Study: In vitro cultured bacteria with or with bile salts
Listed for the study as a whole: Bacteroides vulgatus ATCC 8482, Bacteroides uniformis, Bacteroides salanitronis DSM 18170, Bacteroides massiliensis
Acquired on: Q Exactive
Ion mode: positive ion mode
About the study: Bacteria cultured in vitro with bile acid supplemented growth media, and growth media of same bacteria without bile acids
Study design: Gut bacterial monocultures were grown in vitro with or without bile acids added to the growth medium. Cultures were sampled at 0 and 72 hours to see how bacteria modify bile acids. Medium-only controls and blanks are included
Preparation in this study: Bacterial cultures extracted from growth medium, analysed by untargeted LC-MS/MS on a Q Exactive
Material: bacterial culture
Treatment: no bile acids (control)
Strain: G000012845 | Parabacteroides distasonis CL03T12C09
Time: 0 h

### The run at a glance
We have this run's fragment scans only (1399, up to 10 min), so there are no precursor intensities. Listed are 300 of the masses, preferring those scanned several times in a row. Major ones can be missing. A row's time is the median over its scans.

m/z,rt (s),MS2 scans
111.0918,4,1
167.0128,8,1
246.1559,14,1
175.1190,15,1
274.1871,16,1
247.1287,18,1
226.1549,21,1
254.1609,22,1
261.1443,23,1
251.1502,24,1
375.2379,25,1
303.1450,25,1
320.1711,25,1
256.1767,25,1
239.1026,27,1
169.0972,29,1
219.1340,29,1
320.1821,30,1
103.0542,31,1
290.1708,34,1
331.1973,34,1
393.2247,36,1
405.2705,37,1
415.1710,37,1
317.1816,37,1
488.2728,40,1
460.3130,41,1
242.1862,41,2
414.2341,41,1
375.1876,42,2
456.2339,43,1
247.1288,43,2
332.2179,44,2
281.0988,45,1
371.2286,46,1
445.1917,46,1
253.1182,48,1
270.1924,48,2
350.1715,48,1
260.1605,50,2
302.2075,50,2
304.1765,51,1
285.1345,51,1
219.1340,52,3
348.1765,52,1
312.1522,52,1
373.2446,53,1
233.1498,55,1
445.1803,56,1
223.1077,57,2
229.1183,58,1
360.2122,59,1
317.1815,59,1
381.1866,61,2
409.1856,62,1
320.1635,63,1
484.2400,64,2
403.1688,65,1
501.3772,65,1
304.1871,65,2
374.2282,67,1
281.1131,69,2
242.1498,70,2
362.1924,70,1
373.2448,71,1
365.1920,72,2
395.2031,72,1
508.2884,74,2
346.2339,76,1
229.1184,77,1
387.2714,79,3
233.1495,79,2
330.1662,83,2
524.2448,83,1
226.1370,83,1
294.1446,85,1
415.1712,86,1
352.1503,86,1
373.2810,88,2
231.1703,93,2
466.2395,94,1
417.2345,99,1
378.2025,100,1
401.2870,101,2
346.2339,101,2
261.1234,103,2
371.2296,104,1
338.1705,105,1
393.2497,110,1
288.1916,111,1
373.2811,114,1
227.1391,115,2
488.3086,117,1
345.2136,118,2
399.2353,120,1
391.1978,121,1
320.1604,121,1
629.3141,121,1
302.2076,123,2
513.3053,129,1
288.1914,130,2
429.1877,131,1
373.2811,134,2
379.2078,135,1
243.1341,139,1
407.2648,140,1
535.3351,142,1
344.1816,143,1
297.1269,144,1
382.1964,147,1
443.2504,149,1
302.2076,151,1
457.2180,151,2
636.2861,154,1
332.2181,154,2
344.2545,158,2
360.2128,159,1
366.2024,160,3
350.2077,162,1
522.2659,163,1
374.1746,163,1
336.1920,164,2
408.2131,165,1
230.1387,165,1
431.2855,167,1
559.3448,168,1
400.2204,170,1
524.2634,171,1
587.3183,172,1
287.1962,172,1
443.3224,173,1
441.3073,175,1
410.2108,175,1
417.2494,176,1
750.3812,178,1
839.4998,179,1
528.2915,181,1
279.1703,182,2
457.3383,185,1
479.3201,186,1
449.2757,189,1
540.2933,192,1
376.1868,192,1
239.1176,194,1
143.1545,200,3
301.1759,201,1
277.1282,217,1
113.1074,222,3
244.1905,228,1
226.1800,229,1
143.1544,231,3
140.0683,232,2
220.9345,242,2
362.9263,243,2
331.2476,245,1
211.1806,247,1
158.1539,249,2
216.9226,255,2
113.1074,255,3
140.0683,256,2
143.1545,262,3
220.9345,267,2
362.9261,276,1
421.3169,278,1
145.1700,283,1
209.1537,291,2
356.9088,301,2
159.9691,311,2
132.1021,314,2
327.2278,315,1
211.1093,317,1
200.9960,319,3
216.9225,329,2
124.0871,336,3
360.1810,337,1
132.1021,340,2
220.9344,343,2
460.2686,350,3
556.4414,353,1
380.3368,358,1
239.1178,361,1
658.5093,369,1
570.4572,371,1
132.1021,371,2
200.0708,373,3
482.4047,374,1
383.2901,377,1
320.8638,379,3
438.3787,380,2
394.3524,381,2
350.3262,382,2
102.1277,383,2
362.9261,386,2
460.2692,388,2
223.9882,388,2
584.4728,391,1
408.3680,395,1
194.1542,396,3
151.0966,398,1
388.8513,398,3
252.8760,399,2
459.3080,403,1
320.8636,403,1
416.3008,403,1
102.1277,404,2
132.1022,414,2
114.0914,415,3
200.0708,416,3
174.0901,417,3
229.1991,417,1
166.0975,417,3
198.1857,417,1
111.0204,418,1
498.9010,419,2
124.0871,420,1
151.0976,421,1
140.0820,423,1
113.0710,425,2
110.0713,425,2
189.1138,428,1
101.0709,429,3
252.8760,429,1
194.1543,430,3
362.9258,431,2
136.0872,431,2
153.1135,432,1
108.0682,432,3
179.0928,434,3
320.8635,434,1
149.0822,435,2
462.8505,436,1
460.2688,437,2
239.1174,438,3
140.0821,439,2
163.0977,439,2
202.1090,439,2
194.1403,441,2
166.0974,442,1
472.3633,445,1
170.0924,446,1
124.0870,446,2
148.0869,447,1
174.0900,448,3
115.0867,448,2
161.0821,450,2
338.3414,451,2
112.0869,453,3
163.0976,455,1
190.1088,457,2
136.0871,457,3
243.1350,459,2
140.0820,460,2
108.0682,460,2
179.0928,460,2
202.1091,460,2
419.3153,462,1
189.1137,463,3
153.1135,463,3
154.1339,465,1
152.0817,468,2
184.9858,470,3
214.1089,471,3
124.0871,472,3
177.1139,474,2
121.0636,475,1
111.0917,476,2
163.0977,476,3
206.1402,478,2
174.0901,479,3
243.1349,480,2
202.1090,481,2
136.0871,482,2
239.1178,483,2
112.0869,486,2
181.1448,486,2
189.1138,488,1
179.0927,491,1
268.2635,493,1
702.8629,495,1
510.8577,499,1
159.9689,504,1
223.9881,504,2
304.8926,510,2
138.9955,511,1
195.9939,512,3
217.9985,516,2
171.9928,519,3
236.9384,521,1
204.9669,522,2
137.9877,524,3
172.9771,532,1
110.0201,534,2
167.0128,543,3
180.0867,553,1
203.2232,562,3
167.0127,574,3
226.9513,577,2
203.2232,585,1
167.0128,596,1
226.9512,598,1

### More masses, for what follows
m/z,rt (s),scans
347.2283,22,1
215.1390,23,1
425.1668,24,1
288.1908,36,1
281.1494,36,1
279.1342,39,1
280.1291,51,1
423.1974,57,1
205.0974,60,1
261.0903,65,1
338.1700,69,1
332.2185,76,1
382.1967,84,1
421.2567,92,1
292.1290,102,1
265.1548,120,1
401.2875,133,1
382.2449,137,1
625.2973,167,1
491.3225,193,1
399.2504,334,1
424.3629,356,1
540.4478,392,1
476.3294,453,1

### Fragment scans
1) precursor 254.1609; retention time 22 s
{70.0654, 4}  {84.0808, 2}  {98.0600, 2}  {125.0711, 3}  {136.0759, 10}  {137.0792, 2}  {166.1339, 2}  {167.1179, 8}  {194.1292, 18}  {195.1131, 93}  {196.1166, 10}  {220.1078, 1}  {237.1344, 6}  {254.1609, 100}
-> Tentatively Verpacamide A, NC(N)=NCCCC1NC(=O)C2CCCN2C1=O or a related isomer (C11H19N5O2, [M+H]+). Estimated probability 0.60. Class: Carboxylic acids and derivatives.
Assigned peaks: 70.0654: C4H8N+; 136.0759: C8H10NO+; 167.1179: C9H15N2O+ loss of C2H5N3O; 194.1292: C10H16N3O+ loss of CH4N2O; 195.1131: C10H15N2O2+ loss of CH5N3; 237.1344: C11H17N4O2+ loss of NH3; 254.1609: precursor

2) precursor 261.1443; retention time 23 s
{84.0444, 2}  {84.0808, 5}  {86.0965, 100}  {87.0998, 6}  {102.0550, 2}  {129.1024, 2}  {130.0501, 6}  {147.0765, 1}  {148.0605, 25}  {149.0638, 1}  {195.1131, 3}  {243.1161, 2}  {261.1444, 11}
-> Putatively Leu-Glu (C11H20N2O5, [M+H]+): CC(C)CC(N)C(=O)NC(CCC(=O)O)C(=O)O Ambiguous: Isoleucylglutamate (CCC(C)C(N)C(=O)NC(CCC(=O)O)C(=O)O) fits too. Class: Organic acids and derivatives / Carboxylic acids and derivatives.
Assigned peaks: 84.0444: C4H6NO+; 84.0808: C5H10N+; 86.0965: C5H12N+; 102.0550: C4H8NO2+; 129.1024: C6H13N2O+; 130.0501: C5H8NO3+; 147.0765: C5H11N2O3+; 148.0605: C5H10NO4+; 261.1444: precursor

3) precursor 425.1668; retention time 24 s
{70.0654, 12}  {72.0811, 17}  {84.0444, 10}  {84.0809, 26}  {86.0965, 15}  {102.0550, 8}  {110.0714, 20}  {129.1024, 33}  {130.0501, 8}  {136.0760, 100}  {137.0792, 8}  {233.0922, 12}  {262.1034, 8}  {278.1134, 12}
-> Tentatively Tyr-Asn-Glu, NC(=O)CC(NC(=O)C(N)Cc1ccc(O)cc1)C(=O)NC(CCC(=O)O)C(=O)O or a related isomer (C18H24N4O8, [M+H]+). Estimated probability 0.60. Class: Polypeptides.
Assigned peaks: 70.0654: C4H8N+; 72.0811: C4H10N+; 84.0444: C4H6NO+; 84.0809: C5H10N+; 86.0965: C5H12N+; 102.0550: C4H8NO2+; 110.0714: C5H8N3+; 129.1024: C6H13N2O+; 130.0501: C5H8NO3+; 136.0760: C8H10NO+; 233.0922: C12H13N2O3+; 262.1034: C9H16N3O6+; 278.1134: C13H16N3O4+

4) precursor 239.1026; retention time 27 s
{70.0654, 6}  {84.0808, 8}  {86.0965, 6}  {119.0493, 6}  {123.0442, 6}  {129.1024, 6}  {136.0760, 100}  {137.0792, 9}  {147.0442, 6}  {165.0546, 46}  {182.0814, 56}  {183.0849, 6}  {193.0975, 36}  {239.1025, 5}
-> Level 2: Gly-Tyr | C11H14N2O4 | [M+H]+ | NCC(=O)NC(Cc1ccc(O)cc1)C(=O)O. (Organic acids and derivatives > Carboxylic acids and derivatives).
Assigned peaks: 70.0654: C4H8N+; 84.0808: C5H10N+; 86.0965: C5H12N+; 119.0493: C8H7O+; 123.0442: C7H7O2+; 136.0760: C8H10NO+ tyrosine immonium; 147.0442: C9H7O2+ loss of C2H8N2O2; 165.0546: C9H9O3+ (piece *C(Cc1ccc(O)cc1)C(=O)O); 182.0814: C9H12NO3+ (piece *NC(Cc1ccc(O)cc1)C(=O)O); 193.0975: C10H13N2O2+ loss of CH2O2; 239.1025: precursor

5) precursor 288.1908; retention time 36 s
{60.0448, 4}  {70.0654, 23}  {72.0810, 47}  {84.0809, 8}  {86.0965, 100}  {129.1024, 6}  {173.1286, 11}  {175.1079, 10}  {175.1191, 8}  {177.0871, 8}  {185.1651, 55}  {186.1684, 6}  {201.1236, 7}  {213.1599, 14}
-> Tentatively Ile-Val-Gly, CCC(C)C(N)C(=O)NC(C(=O)NCC(=O)O)C(C)C or a related isomer (C13H25N3O4, [M+H]+). Estimated probability 0.50.
Structure candidates for C13H25N3O4 [M+H]+, most likely first: Ile-Val-Gly, CCC(C)C(N)C(=O)NC(C(=O)NCC(=O)O)C(C)C, p=43%; Val-Ile-Gly, CCC(C)C(NC(=O)C(N)C(C)C)C(=O)NCC(=O)O, p=4%; something else, p=53%
Assigned peaks: 60.0448: C2H6NO+; 70.0654: C4H8N+; 72.0810: C4H10N+; 84.0809: C5H10N+; 86.0965: C5H12N+; 129.1024: C6H13N2O+; 173.1286: C8H17N2O2+; 175.1079: C7H15N2O3+; 177.0871: C6H13N2O4+; 185.1651: C10H21N2O+; 201.1236: C9H17N2O3+ loss of C4H9NO; 213.1599: C11H21N2O2+ loss of C2H5NO2

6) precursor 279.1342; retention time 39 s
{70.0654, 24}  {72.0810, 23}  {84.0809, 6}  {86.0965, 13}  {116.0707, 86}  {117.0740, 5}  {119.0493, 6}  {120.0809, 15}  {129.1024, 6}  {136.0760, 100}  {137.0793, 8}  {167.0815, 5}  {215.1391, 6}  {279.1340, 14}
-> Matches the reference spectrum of tyrosyl-proline. Formula C14H18N2O4, ion [M+H]+, structure NC(Cc1ccc(O)cc1)C(=O)N1CCCC1C(=O)O. No standard was run, so an isomer is possible.
Assigned peaks: 70.0654: C4H8N+ pyrrolinium (proline/pyrrolidine immonium); 72.0810: C4H10N+; 84.0809: C5H10N+; 86.0965: C5H12N+; 116.0707: C5H10NO2+ (piece *N1CCCC1C(=O)O); 119.0493: C8H7O+; 120.0809: C8H10N+ phenylalanine immonium; 136.0760: C8H10NO+ tyrosine immonium; 279.1340: precursor

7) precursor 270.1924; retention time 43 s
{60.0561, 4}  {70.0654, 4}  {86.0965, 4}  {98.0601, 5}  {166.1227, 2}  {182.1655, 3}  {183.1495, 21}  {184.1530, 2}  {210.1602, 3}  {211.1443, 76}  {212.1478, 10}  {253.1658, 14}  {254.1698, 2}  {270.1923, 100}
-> Tentatively cyclo(L-Leu-Arg), CC(C)CC1NC(=O)C(CCCNC(=N)N)NC1=O or a related isomer (C12H23N5O2, [M+H]+). Estimated probability 0.51. Class: Carboxylic acids and derivatives.
Structure candidates for C12H23N5O2 [M+H]+, most likely first: cyclo(L-Leu-Arg), CC(C)CC1NC(=O)C(CCCNC(=N)N)NC1=O, p=36%; CCC(C)C1NC(=O)C(CCCNC(=N)N)NC1=O (in silico), p=8%; something else, p=56%
Assigned peaks: 70.0654: C4H8N+; 86.0965: C5H12N+; 98.0601: C5H8NO+; 183.1495: C10H19N2O+ loss of C2H5N3O; 211.1443: C11H19N2O2+ loss of CH5N3; 253.1658: C12H21N4O2+ loss of NH3; 270.1923: precursor

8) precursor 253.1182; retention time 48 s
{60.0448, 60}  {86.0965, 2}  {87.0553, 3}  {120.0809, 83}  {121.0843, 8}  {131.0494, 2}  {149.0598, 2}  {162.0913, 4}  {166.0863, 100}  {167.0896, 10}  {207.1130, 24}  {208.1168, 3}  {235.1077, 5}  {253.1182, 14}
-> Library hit: Ser-phe; C12H16N2O4; [M+H]+; NC(CO)C(=O)NC(Cc1ccccc1)C(=O)O. Class: Organic acids and derivatives / Carboxylic acids and derivatives.
Assigned peaks: 60.0448: C2H6NO+; 86.0965: C5H12N+; 87.0553: C3H7N2O+; 120.0809: C8H10N+ phenylalanine immonium; 131.0494: C9H7O+; 149.0598: C9H9O2+ (piece *C(Cc1ccccc1)C(=O)O); 162.0913: C10H12NO+ loss of C2H5NO3; 166.0863: C9H12NO2+ (piece *NC(Cc1ccccc1)C(=O)O); 207.1130: C11H15N2O2+ loss of CH2O2; 235.1077: C12H15N2O3+ loss of H2O; 253.1182: precursor

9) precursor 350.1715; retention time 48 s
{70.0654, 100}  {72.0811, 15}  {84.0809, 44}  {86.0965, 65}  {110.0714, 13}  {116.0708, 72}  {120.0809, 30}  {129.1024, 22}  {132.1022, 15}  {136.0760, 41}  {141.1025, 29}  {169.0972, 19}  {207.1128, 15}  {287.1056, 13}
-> Tentatively Ala-Tyr-Pro, CC(N)C(=O)NC(Cc1ccc(O)cc1)C(=O)N1CCCC1C(=O)O or a related isomer (C17H23N3O5, [M+H]+). Estimated probability 0.51.
Structure candidates for C17H23N3O5 [M+H]+, most likely first: Ala-Tyr-Pro, CC(N)C(=O)NC(Cc1ccc(O)cc1)C(=O)N1CCCC1C(=O)O, p=11%; Tyr-Ala-Pro, CC(NC(=O)C(N)Cc1ccc(O)cc1)C(=O)N1CCCC1C(=O)O, p=9%; something else, p=80%
Assigned peaks: 70.0654: C4H8N+; 72.0811: C4H10N+; 84.0809: C5H10N+; 86.0965: C5H12N+; 110.0714: C5H8N3+; 116.0708: C5H10NO2+; 120.0809: C8H10N+; 129.1024: C6H13N2O+; 132.1022: C6H14NO2+; 136.0760: C8H10NO+; 141.1025: C7H13N2O+; 169.0972: C8H13N2O2+; 207.1128: C11H15N2O2+

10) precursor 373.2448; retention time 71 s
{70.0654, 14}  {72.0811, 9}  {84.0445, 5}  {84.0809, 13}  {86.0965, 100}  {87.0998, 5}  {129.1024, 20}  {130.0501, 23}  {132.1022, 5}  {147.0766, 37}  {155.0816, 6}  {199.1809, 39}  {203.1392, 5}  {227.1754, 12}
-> Tentatively Ile-Ile-Gln, CCC(C)C(N)C(=O)NC(C(=O)NC(CCC(N)=O)C(=O)O)C(C)CC or a related isomer (C17H32N4O5, [M+H]+). Estimated probability 0.52.
Structure candidates for C17H32N4O5 [M+H]+, most likely first: Ile-Ile-Gln, CCC(C)C(N)C(=O)NC(C(=O)NC(CCC(N)=O)C(=O)O)C(C)CC, p=12%; Ile-Leu-Gln, CCC(C)C(N)C(=O)NC(CC(C)C)C(=O)NC(CCC(N)=O)C(=O)O, p=4%; Leu-Leu-Gln, CC(C)CC(N)C(=O)NC(CC(C)C)C(=O)NC(CCC(N)=O)C(=O)O, p=3%; something else, p=81%
Assigned peaks: 70.0654: C4H8N+; 72.0811: C4H10N+; 84.0445: C4H6NO+; 84.0809: C5H10N+; 86.0965: C5H12N+; 129.1024: C6H13N2O+; 130.0501: C5H8NO3+; 132.1022: C6H14NO2+; 147.0766: C5H11N2O3+; 155.0816: C7H11N2O2+; 199.1809: C11H23N2O+; 203.1392: C9H19N2O3+; 227.1754: C12H23N2O2+

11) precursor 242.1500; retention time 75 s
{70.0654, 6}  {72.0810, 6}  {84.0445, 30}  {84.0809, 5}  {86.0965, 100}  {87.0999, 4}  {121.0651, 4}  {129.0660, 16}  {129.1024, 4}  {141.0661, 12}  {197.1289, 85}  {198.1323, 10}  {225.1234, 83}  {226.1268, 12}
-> Tentatively CC(C)CC1NC(=O)C(CCC(N)=O)NC1=O or a related isomer (C11H19N3O3, [M+H]+). Estimated probability 0.63. Class: Carboxylic acids and derivatives.
Assigned peaks: 70.0654: C4H8N+; 72.0810: C4H10N+; 84.0445: C4H6NO+; 84.0809: C5H10N+; 86.0965: C5H12N+; 121.0651: C8H9O+; 129.0660: C5H9N2O2+; 129.1024: C6H13N2O+; 141.0661: C6H9N2O2+; 197.1289: C10H17N2O2+ loss of CH3NO; 225.1234: C11H17N2O3+ loss of NH3

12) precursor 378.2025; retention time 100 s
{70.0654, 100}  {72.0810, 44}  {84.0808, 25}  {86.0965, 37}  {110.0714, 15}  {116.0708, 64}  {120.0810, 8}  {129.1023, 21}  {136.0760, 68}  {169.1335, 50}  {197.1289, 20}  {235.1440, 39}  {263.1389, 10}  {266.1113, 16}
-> Tentatively Val-Tyr-Pro, CC(C)C(N)C(=O)NC(Cc1ccc(O)cc1)C(=O)N1CCCC1C(=O)O or a related isomer (C19H27N3O5, [M+H]+). Estimated probability 0.52. Class: Carboxylic acids and derivatives.
Structure candidates for C19H27N3O5 [M+H]+, most likely first: Val-Tyr-Pro, CC(C)C(N)C(=O)NC(Cc1ccc(O)cc1)C(=O)N1CCCC1C(=O)O, p=25%; Tyr-Val-Pro, CC(C)C(NC(=O)C(N)Cc1ccc(O)cc1)C(=O)N1CCCC1C(=O)O, p=21%; something else, p=54%
Assigned peaks: 70.0654: C4H8N+; 72.0810: C4H10N+; 84.0808: C5H10N+; 86.0965: C5H12N+; 110.0714: C5H8N3+; 116.0708: C5H10NO2+; 120.0810: C8H10N+; 129.1023: C6H13N2O+; 136.0760: C8H10NO+; 169.1335: C9H17N2O+; 197.1289: C10H17N2O2+; 235.1440: C13H19N2O2+; 263.1389: C14H19N2O3+

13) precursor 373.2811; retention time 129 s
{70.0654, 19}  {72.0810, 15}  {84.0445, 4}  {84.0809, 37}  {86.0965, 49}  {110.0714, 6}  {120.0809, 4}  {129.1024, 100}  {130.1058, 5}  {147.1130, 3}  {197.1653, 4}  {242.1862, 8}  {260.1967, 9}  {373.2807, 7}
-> Tentatively Lys-Ile-Leu, CCC(C)C(NC(=O)C(N)CCCCN)C(=O)NC(CC(C)C)C(=O)O or a related isomer (C18H36N4O4, [M+H]+). Estimated probability 0.52. Class: Polypeptides.
Assigned peaks: 70.0654: C4H8N+; 72.0810: C4H10N+; 84.0445: C4H6NO+; 84.0809: C5H10N+; 86.0965: C5H12N+; 110.0714: C5H8N3+; 129.1024: C6H13N2O+; 197.1653: C11H21N2O+; 242.1862: C12H24N3O2+; 260.1967: C12H26N3O3+; 373.2807: precursor

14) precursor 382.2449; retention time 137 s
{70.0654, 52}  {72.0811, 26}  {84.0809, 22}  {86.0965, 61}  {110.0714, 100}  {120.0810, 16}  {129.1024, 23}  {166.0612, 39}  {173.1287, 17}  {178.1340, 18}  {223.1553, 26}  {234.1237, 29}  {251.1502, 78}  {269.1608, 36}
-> Tentatively CCC(C)C(NC(=O)C(Cc1cnc[nH]1)NC(=O)C(N)CC(C)C)C(=O)O or a related isomer (C18H31N5O4, [M+H]+). Estimated probability 0.52. Class: Polypeptides.
Assigned peaks: 70.0654: C4H8N+; 72.0811: C4H10N+; 84.0809: C5H10N+; 86.0965: C5H12N+; 110.0714: C5H8N3+; 120.0810: C8H10N+; 129.1024: C6H13N2O+; 166.0612: C7H8N3O2+; 173.1287: C8H17N2O2+; 178.1340: C10H16N3+; 223.1553: C11H19N4O+; 234.1237: C12H16N3O2+; 251.1502: C12H19N4O2+; 269.1608: C12H21N4O3+

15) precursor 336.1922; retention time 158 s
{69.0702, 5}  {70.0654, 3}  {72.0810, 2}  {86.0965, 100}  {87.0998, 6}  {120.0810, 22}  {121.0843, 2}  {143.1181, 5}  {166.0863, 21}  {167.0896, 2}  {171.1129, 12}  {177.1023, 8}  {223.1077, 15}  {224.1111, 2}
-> Tentatively Ile-Gly-Phe, CCC(C)C(N)C(=O)NCC(=O)NC(Cc1ccccc1)C(=O)O or a related isomer (C17H25N3O4, [M+H]+). Estimated probability 0.61.
Assigned peaks: 69.0702: C5H9+; 86.0965: C5H12N+; 120.0810: C8H10N+; 143.1181: C7H15N2O+; 166.0863: C9H12NO2+; 171.1129: C8H15N2O2+; 177.1023: C10H13N2O+; 223.1077: C11H15N2O3+

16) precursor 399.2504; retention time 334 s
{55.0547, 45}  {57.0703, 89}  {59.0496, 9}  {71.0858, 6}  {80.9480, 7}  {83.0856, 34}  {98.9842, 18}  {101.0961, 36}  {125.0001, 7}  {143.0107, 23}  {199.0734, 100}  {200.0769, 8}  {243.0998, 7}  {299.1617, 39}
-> Best structure, with high confidence: Tri(butoxyethyl)phosphate, CCCCOCCOP(=O)(OCCOCCCC)OCCOCCCC (C18H39O7P, [M+H]+). Estimated probability 0.95. Class: Organic phosphoric acids and derivatives.
Structure candidates for C18H39O7P [M+H]+, most likely first: Tri(butoxyethyl)phosphate, CCCCOCCOP(=O)(OCCOCCCC)OCCOCCCC, p=95%; something else, p=5%
Assigned peaks: 55.0547: C4H7+; 57.0703: C4H9+ (piece *CCCC); 59.0496: C3H7O+; 71.0858: C5H11+; 83.0856: C6H11+; 98.9842: H4O4P+; 101.0961: C6H13O+ (piece *CCOCCCC); 125.0001: C2H6O4P+; 143.0107: C2H8O5P+; 199.0734: C6H16O5P+; 243.0998: C8H20O6P+; 299.1617: C12H28O6P+ (piece *OP(=O)(OCCOCCCC)OCCOCCCC)

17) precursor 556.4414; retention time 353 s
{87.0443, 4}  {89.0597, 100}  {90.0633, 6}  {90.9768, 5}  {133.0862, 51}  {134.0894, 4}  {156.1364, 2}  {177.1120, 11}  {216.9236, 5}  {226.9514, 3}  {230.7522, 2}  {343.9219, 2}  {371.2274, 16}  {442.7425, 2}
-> Likely Octaethylene glycol monododecyl ether, CCCCCCCCCCCCOCCOCCOCCOCCOCCOCCOCCOCCO or a close isomer (C28H58O9, [M+NH4]+). Estimated probability 0.73. Class: Organooxygen compounds.
Assigned peaks: 89.0597: C4H9O2+; 133.0862: C6H13O3+; 177.1120: C8H17O4+; 371.2274: C16H35O9+

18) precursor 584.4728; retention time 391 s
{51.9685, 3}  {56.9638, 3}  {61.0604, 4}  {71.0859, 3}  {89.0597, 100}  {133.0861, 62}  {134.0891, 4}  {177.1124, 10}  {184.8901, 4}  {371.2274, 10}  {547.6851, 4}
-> Tentatively CCCCCCCCCCCCCCOCCOCCOCCOCCOCCOCCOCCOCCO or a related isomer (C30H62O9, [M+NH4]+). Estimated probability 0.60. Class: Organooxygen compounds.
Assigned peaks: 89.0597: C4H9O2+; 133.0861: C6H13O3+; 177.1124: C8H17O4+; 371.2274: C16H35O9+

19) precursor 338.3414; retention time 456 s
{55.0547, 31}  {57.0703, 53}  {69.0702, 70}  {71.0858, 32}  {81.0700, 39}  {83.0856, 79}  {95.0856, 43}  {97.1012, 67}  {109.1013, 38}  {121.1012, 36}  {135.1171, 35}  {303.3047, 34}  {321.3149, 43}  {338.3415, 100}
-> [M+H]+ of FA 22:1 amide, C22H43NO; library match, given at the level the spectrum supports.
Assigned peaks: 55.0547: C4H7+; 57.0703: C4H9+; 69.0702: C5H9+; 71.0858: C5H11+; 81.0700: C6H9+; 83.0856: C6H11+; 95.0856: C7H11+; 97.1012: C7H13+; 109.1013: C8H13+; 121.1012: C9H13+; 135.1171: C10H15+; 303.3047: C22H39+ loss of H2O + NH3; 321.3149: C22H41O+ loss of NH3; 338.3415: precursor

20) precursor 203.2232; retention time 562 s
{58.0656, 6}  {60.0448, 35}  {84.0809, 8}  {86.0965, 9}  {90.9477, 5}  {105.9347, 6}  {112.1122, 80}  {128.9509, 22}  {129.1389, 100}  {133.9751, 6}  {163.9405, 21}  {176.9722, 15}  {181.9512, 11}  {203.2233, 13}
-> Likely Spermine, NCCCNCCCCNCCCN (C10H26N4, [M+H]+). Some main peaks are unassigned, so the spectrum may be mixed.

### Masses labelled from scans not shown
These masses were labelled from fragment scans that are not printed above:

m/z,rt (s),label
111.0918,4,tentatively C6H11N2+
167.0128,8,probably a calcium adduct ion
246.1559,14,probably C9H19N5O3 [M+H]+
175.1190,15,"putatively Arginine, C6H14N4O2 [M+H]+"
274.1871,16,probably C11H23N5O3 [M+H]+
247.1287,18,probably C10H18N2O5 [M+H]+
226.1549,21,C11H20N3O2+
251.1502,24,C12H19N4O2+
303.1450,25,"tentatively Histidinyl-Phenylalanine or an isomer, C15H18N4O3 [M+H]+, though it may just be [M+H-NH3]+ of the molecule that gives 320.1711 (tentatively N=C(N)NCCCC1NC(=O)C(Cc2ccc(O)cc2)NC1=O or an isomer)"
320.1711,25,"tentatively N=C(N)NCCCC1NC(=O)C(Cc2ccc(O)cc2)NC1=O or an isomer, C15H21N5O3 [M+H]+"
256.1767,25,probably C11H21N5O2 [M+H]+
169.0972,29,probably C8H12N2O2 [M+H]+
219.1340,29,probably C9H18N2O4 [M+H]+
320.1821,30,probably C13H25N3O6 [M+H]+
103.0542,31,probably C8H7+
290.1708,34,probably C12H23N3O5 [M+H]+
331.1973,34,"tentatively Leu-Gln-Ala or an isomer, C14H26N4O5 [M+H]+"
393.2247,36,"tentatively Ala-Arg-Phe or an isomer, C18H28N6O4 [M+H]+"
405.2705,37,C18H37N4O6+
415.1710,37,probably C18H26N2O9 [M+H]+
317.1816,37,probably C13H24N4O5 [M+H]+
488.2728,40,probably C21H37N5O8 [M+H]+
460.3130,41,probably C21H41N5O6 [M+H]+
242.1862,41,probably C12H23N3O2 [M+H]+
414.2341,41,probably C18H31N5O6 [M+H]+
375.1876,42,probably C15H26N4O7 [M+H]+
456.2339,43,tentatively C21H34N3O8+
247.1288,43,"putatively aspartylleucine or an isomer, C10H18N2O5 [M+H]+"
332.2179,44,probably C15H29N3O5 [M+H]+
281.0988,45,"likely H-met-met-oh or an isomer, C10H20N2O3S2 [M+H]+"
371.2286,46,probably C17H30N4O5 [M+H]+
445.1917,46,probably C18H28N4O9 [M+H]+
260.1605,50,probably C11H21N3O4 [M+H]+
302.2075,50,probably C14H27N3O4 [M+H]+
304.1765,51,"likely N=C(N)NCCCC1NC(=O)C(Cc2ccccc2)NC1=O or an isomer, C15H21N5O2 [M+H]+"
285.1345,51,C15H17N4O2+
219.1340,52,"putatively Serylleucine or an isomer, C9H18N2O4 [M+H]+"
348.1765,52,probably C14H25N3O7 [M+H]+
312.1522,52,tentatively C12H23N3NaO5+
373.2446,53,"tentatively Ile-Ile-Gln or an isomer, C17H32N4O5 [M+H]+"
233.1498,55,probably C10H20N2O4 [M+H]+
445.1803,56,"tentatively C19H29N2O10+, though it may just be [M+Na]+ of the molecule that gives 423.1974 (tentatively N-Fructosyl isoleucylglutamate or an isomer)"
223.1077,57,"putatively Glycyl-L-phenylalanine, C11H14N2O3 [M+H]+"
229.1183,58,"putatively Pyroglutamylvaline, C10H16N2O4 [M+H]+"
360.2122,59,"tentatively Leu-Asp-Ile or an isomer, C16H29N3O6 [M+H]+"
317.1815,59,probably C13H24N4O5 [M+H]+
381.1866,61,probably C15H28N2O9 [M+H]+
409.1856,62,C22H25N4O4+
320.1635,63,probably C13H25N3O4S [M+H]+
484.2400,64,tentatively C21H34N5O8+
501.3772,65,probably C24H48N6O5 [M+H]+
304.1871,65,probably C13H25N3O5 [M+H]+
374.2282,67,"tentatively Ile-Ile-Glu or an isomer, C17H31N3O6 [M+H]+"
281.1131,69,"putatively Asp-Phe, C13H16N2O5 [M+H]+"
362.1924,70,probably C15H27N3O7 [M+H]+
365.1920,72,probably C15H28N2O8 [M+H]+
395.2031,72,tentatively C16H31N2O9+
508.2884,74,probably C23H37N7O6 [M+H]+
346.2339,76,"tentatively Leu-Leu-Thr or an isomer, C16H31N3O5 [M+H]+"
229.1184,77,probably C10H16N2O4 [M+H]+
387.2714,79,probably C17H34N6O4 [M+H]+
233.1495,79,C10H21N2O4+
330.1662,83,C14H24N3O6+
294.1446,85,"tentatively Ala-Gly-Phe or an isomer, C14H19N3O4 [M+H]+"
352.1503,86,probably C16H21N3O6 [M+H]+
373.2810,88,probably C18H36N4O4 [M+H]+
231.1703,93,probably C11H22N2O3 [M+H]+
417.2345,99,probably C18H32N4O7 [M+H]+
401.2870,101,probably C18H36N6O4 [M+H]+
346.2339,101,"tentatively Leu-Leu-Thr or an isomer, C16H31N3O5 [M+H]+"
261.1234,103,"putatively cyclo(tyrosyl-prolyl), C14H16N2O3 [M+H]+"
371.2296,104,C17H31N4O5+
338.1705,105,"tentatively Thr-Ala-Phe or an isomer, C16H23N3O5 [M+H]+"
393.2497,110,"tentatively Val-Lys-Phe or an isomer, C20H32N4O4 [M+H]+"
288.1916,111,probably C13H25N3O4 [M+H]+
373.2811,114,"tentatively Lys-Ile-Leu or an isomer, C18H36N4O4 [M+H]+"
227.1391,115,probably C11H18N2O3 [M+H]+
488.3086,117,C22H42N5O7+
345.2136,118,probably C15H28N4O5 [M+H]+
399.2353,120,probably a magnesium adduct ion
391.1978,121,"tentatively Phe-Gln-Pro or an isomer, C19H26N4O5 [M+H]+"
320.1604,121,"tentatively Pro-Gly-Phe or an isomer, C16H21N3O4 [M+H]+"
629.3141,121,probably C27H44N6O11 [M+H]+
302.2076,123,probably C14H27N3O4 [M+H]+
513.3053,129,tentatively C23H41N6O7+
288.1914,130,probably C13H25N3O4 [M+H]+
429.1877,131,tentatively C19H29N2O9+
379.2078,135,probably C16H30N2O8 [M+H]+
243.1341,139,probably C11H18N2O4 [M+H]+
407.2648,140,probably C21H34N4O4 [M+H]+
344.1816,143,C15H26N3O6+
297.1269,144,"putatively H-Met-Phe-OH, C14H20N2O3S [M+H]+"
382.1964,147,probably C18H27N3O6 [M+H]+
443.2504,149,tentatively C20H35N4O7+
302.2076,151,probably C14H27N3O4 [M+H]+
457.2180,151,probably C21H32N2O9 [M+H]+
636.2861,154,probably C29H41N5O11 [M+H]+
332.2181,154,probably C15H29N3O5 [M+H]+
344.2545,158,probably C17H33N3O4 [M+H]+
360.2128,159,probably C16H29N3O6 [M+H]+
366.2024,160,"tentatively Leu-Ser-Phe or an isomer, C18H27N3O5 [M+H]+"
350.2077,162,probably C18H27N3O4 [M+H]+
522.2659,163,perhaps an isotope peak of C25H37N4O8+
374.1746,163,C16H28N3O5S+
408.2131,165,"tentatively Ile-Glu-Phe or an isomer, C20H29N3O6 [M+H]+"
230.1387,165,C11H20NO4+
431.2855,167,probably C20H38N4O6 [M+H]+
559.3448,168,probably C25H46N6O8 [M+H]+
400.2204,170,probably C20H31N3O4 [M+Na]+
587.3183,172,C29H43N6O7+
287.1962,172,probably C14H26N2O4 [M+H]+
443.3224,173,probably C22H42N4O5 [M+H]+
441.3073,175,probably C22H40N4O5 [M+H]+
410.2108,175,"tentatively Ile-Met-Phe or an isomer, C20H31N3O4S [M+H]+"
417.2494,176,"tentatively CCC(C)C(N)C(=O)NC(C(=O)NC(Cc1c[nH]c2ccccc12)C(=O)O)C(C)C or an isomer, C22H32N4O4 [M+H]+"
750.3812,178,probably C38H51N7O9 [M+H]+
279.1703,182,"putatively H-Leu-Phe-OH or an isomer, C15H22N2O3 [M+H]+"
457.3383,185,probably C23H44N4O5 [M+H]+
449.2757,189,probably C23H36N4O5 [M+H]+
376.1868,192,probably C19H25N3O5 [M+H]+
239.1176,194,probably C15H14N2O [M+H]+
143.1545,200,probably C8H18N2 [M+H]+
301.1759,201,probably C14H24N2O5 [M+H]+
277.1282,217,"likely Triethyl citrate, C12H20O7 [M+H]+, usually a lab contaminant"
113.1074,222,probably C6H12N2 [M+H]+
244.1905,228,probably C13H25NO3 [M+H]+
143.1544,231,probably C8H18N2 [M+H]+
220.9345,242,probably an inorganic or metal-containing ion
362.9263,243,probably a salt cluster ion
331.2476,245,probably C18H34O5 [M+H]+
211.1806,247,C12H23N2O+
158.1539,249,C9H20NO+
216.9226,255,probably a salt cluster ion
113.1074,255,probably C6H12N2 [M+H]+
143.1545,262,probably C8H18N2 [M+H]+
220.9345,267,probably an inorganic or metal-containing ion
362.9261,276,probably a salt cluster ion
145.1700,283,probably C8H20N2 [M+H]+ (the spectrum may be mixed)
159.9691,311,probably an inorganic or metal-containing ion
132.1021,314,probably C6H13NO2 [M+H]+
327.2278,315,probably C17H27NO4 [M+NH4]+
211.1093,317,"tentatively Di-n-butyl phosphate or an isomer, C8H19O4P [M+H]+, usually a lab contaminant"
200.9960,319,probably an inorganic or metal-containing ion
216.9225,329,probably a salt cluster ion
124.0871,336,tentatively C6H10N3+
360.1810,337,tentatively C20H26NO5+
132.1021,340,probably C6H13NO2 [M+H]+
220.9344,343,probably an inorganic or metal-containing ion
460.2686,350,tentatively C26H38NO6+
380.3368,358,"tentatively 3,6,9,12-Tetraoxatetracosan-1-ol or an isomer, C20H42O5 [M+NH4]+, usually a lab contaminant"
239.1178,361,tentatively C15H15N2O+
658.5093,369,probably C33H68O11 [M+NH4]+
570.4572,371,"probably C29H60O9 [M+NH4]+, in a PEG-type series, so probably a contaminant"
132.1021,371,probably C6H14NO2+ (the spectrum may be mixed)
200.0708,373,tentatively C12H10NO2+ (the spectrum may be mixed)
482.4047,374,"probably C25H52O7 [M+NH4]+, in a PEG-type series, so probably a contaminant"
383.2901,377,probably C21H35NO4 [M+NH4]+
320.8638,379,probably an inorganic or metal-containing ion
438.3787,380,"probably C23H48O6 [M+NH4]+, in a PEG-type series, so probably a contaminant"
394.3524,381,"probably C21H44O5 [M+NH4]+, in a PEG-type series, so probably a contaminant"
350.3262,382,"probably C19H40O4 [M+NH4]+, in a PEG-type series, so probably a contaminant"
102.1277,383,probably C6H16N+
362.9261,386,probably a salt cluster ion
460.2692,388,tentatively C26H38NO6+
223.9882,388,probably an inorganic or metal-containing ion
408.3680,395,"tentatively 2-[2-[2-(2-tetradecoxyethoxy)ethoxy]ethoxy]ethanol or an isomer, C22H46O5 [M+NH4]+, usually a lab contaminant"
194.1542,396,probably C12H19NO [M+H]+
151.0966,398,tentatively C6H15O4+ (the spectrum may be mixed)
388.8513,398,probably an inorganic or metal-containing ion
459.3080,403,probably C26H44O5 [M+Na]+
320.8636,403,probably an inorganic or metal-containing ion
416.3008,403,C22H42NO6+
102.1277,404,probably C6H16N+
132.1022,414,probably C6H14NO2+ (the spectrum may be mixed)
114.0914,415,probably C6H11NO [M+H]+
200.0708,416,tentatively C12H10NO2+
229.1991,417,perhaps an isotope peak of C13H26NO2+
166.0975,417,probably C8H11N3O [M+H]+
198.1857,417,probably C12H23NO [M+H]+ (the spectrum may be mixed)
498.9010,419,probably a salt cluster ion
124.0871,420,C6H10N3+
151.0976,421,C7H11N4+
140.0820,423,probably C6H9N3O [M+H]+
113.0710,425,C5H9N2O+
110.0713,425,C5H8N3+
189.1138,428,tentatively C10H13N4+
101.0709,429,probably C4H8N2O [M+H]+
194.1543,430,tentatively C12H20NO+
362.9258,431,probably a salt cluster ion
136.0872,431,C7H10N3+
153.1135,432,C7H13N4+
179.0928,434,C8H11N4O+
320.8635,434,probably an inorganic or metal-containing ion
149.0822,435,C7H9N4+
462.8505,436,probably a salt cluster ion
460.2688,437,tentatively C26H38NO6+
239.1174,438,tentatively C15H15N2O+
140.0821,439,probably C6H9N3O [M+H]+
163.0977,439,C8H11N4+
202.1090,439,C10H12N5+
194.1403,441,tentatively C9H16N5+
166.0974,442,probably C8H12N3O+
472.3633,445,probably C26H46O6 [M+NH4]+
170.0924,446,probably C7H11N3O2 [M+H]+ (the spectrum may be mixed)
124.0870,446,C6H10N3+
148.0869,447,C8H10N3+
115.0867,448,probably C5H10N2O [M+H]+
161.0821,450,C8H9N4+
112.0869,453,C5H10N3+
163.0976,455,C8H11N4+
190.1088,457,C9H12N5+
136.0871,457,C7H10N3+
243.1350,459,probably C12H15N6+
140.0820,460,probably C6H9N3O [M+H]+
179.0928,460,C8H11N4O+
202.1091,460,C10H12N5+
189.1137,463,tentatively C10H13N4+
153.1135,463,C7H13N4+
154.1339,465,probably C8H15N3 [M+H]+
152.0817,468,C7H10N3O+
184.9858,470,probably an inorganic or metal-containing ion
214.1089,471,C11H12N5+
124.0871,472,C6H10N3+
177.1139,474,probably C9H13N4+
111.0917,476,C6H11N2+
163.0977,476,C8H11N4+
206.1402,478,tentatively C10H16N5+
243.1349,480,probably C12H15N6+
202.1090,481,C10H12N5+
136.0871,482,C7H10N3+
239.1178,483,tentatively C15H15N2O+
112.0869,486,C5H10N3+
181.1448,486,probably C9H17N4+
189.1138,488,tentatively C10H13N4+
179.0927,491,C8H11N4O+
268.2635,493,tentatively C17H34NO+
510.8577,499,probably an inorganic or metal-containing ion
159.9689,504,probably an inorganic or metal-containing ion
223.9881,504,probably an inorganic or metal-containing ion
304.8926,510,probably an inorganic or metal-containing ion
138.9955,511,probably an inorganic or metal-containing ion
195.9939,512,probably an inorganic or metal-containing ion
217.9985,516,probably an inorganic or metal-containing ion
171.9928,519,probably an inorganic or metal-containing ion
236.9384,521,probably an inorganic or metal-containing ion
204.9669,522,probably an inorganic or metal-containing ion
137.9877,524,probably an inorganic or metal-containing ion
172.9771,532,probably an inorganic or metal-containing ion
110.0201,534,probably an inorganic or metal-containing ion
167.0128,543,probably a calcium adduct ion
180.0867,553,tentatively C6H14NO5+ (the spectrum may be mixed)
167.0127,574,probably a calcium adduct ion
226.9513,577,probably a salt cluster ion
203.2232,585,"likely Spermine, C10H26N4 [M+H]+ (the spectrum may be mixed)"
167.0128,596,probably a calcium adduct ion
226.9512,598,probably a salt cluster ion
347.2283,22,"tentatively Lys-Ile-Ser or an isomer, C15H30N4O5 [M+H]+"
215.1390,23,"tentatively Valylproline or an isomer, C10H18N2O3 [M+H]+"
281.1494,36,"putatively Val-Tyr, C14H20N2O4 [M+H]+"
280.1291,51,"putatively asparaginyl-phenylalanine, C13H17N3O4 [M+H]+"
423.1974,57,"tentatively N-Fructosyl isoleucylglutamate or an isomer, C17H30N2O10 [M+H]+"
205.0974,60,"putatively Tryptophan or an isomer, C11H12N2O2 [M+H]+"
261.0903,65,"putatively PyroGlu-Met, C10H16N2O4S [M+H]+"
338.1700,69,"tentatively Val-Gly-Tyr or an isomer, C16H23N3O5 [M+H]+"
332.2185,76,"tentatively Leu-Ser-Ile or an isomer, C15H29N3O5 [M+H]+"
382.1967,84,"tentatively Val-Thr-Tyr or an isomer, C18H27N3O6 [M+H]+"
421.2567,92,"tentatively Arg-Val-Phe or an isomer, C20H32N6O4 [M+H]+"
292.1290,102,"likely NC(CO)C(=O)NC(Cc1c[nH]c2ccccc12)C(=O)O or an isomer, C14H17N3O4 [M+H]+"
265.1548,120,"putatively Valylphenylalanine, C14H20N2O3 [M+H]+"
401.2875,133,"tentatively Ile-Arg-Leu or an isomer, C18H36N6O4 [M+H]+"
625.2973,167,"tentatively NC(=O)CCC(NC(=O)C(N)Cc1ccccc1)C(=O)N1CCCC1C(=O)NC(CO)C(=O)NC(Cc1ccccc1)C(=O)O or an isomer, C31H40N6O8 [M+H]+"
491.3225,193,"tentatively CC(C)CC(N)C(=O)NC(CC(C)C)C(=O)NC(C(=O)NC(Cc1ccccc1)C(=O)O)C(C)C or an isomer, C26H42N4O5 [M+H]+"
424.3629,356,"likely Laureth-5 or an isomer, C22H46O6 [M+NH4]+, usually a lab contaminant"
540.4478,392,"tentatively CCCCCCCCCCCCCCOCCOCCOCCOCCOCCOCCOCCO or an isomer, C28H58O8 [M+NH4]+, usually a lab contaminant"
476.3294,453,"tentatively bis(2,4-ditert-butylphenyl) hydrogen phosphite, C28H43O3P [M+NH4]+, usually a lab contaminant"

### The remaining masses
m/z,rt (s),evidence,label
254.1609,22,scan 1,"tentatively Verpacamide A or an isomer, C11H19N5O2 [M+H]+"
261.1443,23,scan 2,"putatively Leu-Glu or an isomer, C11H20N2O5 [M+H]+"
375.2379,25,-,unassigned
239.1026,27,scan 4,"putatively Gly-Tyr, C11H14N2O4 [M+H]+"
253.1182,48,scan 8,"putatively Ser-phe, C12H16N2O4 [M+H]+"
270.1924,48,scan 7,"tentatively cyclo(L-Leu-Arg) or an isomer, C12H23N5O2 [M+H]+"
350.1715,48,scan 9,"tentatively Ala-Tyr-Pro or an isomer, C17H23N3O5 [M+H]+"
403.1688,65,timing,probably [M+Na]+ of the molecule that gives 381.1866 (C15H28N2O9)
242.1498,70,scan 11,"tentatively CC(C)CC1NC(=O)C(CCC(N)=O)NC1=O or an isomer, C11H19N3O3 [M+H]+"
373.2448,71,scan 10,"tentatively Ile-Ile-Gln or an isomer, C17H32N4O5 [M+H]+"
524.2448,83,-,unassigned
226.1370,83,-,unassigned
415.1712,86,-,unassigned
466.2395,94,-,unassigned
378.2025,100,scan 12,"tentatively Val-Tyr-Pro or an isomer, C19H27N3O5 [M+H]+"
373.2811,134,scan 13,"tentatively Lys-Ile-Leu or an isomer, C18H36N4O4 [M+H]+"
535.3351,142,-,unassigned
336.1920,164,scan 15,"tentatively Ile-Gly-Phe or an isomer, C17H25N3O4 [M+H]+"
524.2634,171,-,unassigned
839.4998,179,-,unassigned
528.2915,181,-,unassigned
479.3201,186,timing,probably [M+Na]+ of the molecule that gives 457.3383 (C23H44N4O5)
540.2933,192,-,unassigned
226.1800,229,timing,probably [M+H-H2O]+ of the molecule that gives 244.1905 (C13H25NO3)
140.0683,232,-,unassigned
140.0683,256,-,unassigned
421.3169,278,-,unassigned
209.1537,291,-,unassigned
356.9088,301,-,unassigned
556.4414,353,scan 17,"likely Octaethylene glycol monododecyl ether or an isomer, C28H58O9 [M+NH4]+, usually a lab contaminant"
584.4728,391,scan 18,"tentatively CCCCCCCCCCCCCCOCCOCCOCCOCCOCCOCCOCCOCCO or an isomer, C30H62O9 [M+NH4]+, usually a lab contaminant"
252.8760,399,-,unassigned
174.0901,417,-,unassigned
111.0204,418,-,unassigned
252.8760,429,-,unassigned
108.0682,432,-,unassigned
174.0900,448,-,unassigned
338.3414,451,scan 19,"putatively FA 22:1 amide, C22H43NO [M+H]+, usually a lab contaminant"
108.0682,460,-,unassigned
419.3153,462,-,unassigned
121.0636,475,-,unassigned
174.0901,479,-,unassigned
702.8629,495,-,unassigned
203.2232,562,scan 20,"likely Spermine, C10H26N4 [M+H]+ (the spectrum may be mixed)"
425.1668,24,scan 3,"tentatively Tyr-Asn-Glu or an isomer, C18H24N4O8 [M+H]+"
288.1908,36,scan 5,"tentatively Ile-Val-Gly or an isomer, C13H25N3O4 [M+H]+"
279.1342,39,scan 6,"putatively tyrosyl-proline, C14H18N2O4 [M+H]+"
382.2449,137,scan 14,"tentatively CCC(C)C(NC(=O)C(Cc1cnc[nH]1)NC(=O)C(N)CC(C)C)C(=O)O or an isomer, C18H31N5O4 [M+H]+"
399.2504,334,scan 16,"Tri(butoxyethyl)phosphate, C18H39O7P [M+H]+, usually a lab contaminant"

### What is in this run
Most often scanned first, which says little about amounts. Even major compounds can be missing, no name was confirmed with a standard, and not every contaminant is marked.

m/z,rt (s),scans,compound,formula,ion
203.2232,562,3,likely Spermine (the spectrum may be mixed),C10H26N4,[M+H]+
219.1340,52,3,putatively Serylleucine or an isomer,C9H18N2O4,[M+H]+
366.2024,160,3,tentatively Leu-Ser-Phe or an isomer,C18H27N3O5,[M+H]+
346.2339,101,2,tentatively Leu-Leu-Thr or an isomer,C16H31N3O5,[M+H]+
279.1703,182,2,putatively H-Leu-Phe-OH or an isomer,C15H22N2O3,[M+H]+
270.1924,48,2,tentatively cyclo(L-Leu-Arg) or an isomer,C12H23N5O2,[M+H]+
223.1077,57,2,putatively Glycyl-L-phenylalanine,C11H14N2O3,[M+H]+
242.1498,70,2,tentatively CC(C)CC1NC(=O)C(CCC(N)=O)NC1=O or an isomer,C11H19N3O3,[M+H]+
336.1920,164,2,tentatively Ile-Gly-Phe or an isomer,C17H25N3O4,[M+H]+
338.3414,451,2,"putatively FA 22:1 amide, usually a lab contaminant",C22H43NO,[M+H]+
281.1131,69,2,putatively Asp-Phe,C13H16N2O5,[M+H]+
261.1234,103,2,putatively cyclo(tyrosyl-prolyl),C14H16N2O3,[M+H]+
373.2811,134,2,tentatively Lys-Ile-Leu or an isomer,C18H36N4O4,[M+H]+
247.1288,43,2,putatively aspartylleucine or an isomer,C10H18N2O5,[M+H]+
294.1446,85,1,tentatively Ala-Gly-Phe or an isomer,C14H19N3O4,[M+H]+
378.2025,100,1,tentatively Val-Tyr-Pro or an isomer,C19H27N3O5,[M+H]+
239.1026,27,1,putatively Gly-Tyr,C11H14N2O4,[M+H]+
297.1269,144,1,putatively H-Met-Phe-OH,C14H20N2O3S,[M+H]+
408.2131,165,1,tentatively Ile-Glu-Phe or an isomer,C20H29N3O6,[M+H]+
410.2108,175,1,tentatively Ile-Met-Phe or an isomer,C20H31N3O4S,[M+H]+
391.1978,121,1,tentatively Phe-Gln-Pro or an isomer,C19H26N4O5,[M+H]+
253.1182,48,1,putatively Ser-phe,C12H16N2O4,[M+H]+
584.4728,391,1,"tentatively CCCCCCCCCCCCCCOCCOCCOCCOCCOCCOCCOCCOCCO or an isomer, usually a lab contaminant",C30H62O9,[M+NH4]+
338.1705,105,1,tentatively Thr-Ala-Phe or an isomer,C16H23N3O5,[M+H]+
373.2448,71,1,tentatively Ile-Ile-Gln or an isomer,C17H32N4O5,[M+H]+
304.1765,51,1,likely N=C(N)NCCCC1NC(=O)C(Cc2ccccc2)NC1=O or an isomer,C15H21N5O2,[M+H]+
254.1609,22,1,tentatively Verpacamide A or an isomer,C11H19N5O2,[M+H]+
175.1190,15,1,putatively Arginine,C6H14N4O2,[M+H]+
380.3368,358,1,"tentatively 3,6,9,12-Tetraoxatetracosan-1-ol or an isomer, usually a lab contaminant",C20H42O5,[M+NH4]+
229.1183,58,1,putatively Pyroglutamylvaline,C10H16N2O4,[M+H]+
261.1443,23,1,putatively Leu-Glu or an isomer,C11H20N2O5,[M+H]+
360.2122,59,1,tentatively Leu-Asp-Ile or an isomer,C16H29N3O6,[M+H]+
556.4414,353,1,"likely Octaethylene glycol monododecyl ether or an isomer, usually a lab contaminant",C28H58O9,[M+NH4]+
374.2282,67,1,tentatively Ile-Ile-Glu or an isomer,C17H31N3O6,[M+H]+
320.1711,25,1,tentatively N=C(N)NCCCC1NC(=O)C(Cc2ccc(O)cc2)NC1=O or an isomer,C15H21N5O3,[M+H]+
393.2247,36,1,tentatively Ala-Arg-Phe or an isomer,C18H28N6O4,[M+H]+
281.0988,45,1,likely H-met-met-oh or an isomer,C10H20N2O3S2,[M+H]+
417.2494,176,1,tentatively CCC(C)C(N)C(=O)NC(C(=O)NC(Cc1c[nH]c2ccccc12)C(=O)O)C(C)C or an isomer,C22H32N4O4,[M+H]+
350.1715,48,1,tentatively Ala-Tyr-Pro or an isomer,C17H23N3O5,[M+H]+
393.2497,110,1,tentatively Val-Lys-Phe or an isomer,C20H32N4O4,[M+H]+
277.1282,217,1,"likely Triethyl citrate, usually a lab contaminant",C12H20O7,[M+H]+
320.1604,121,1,tentatively Pro-Gly-Phe or an isomer,C16H21N3O4,[M+H]+
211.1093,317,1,"tentatively Di-n-butyl phosphate or an isomer, usually a lab contaminant",C8H19O4P,[M+H]+
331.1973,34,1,tentatively Leu-Gln-Ala or an isomer,C14H26N4O5,[M+H]+
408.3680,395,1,"tentatively 2-[2-[2-(2-tetradecoxyethoxy)ethoxy]ethoxy]ethanol or an isomer, usually a lab contaminant",C22H46O5,[M+NH4]+
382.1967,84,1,tentatively Val-Thr-Tyr or an isomer,C18H27N3O6,[M+H]+
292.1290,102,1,likely NC(CO)C(=O)NC(Cc1c[nH]c2ccccc12)C(=O)O or an isomer,C14H17N3O4,[M+H]+
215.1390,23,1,tentatively Valylproline or an isomer,C10H18N2O3,[M+H]+
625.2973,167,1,tentatively NC(=O)CCC(NC(=O)C(N)Cc1ccccc1)C(=O)N1CCCC1C(=O)NC(CO)C(=O)NC(Cc1ccccc1)C(=O)O or an isomer,C31H40N6O8,[M+H]+
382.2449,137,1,tentatively CCC(C)C(NC(=O)C(Cc1cnc[nH]1)NC(=O)C(N)CC(C)C)C(=O)O or an isomer,C18H31N5O4,[M+H]+
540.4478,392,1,"tentatively CCCCCCCCCCCCCCOCCOCCOCCOCCOCCOCCOCCO or an isomer, usually a lab contaminant",C28H58O8,[M+NH4]+
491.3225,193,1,tentatively CC(C)CC(N)C(=O)NC(CC(C)C)C(=O)NC(C(=O)NC(Cc1ccccc1)C(=O)O)C(C)C or an isomer,C26H42N4O5,[M+H]+
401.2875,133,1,tentatively Ile-Arg-Leu or an isomer,C18H36N6O4,[M+H]+
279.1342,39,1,putatively tyrosyl-proline,C14H18N2O4,[M+H]+
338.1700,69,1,tentatively Val-Gly-Tyr or an isomer,C16H23N3O5,[M+H]+
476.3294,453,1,"tentatively bis(2,4-ditert-butylphenyl) hydrogen phosphite, usually a lab contaminant",C28H43O3P,[M+NH4]+
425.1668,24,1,tentatively Tyr-Asn-Glu or an isomer,C18H24N4O8,[M+H]+
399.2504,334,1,"Tri(butoxyethyl)phosphate, usually a lab contaminant",C18H39O7P,[M+H]+
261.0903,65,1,putatively PyroGlu-Met,C10H16N2O4S,[M+H]+
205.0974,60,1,putatively Tryptophan or an isomer,C11H12N2O2,[M+H]+
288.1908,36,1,tentatively Ile-Val-Gly or an isomer,C13H25N3O4,[M+H]+
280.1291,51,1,putatively asparaginyl-phenylalanine,C13H17N3O4,[M+H]+
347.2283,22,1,tentatively Lys-Ile-Ser or an isomer,C15H30N4O5,[M+H]+
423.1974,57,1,tentatively N-Fructosyl isoleucylglutamate or an isomer,C17H30N2O10,[M+H]+
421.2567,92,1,tentatively Arg-Val-Phe or an isomer,C20H32N6O4,[M+H]+
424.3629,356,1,"likely Laureth-5 or an isomer, usually a lab contaminant",C22H46O6,[M+NH4]+
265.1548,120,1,putatively Valylphenylalanine,C14H20N2O3,[M+H]+
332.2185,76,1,tentatively Leu-Ser-Ile or an isomer,C15H29N3O5,[M+H]+
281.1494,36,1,putatively Val-Tyr,C14H20N2O4,[M+H]+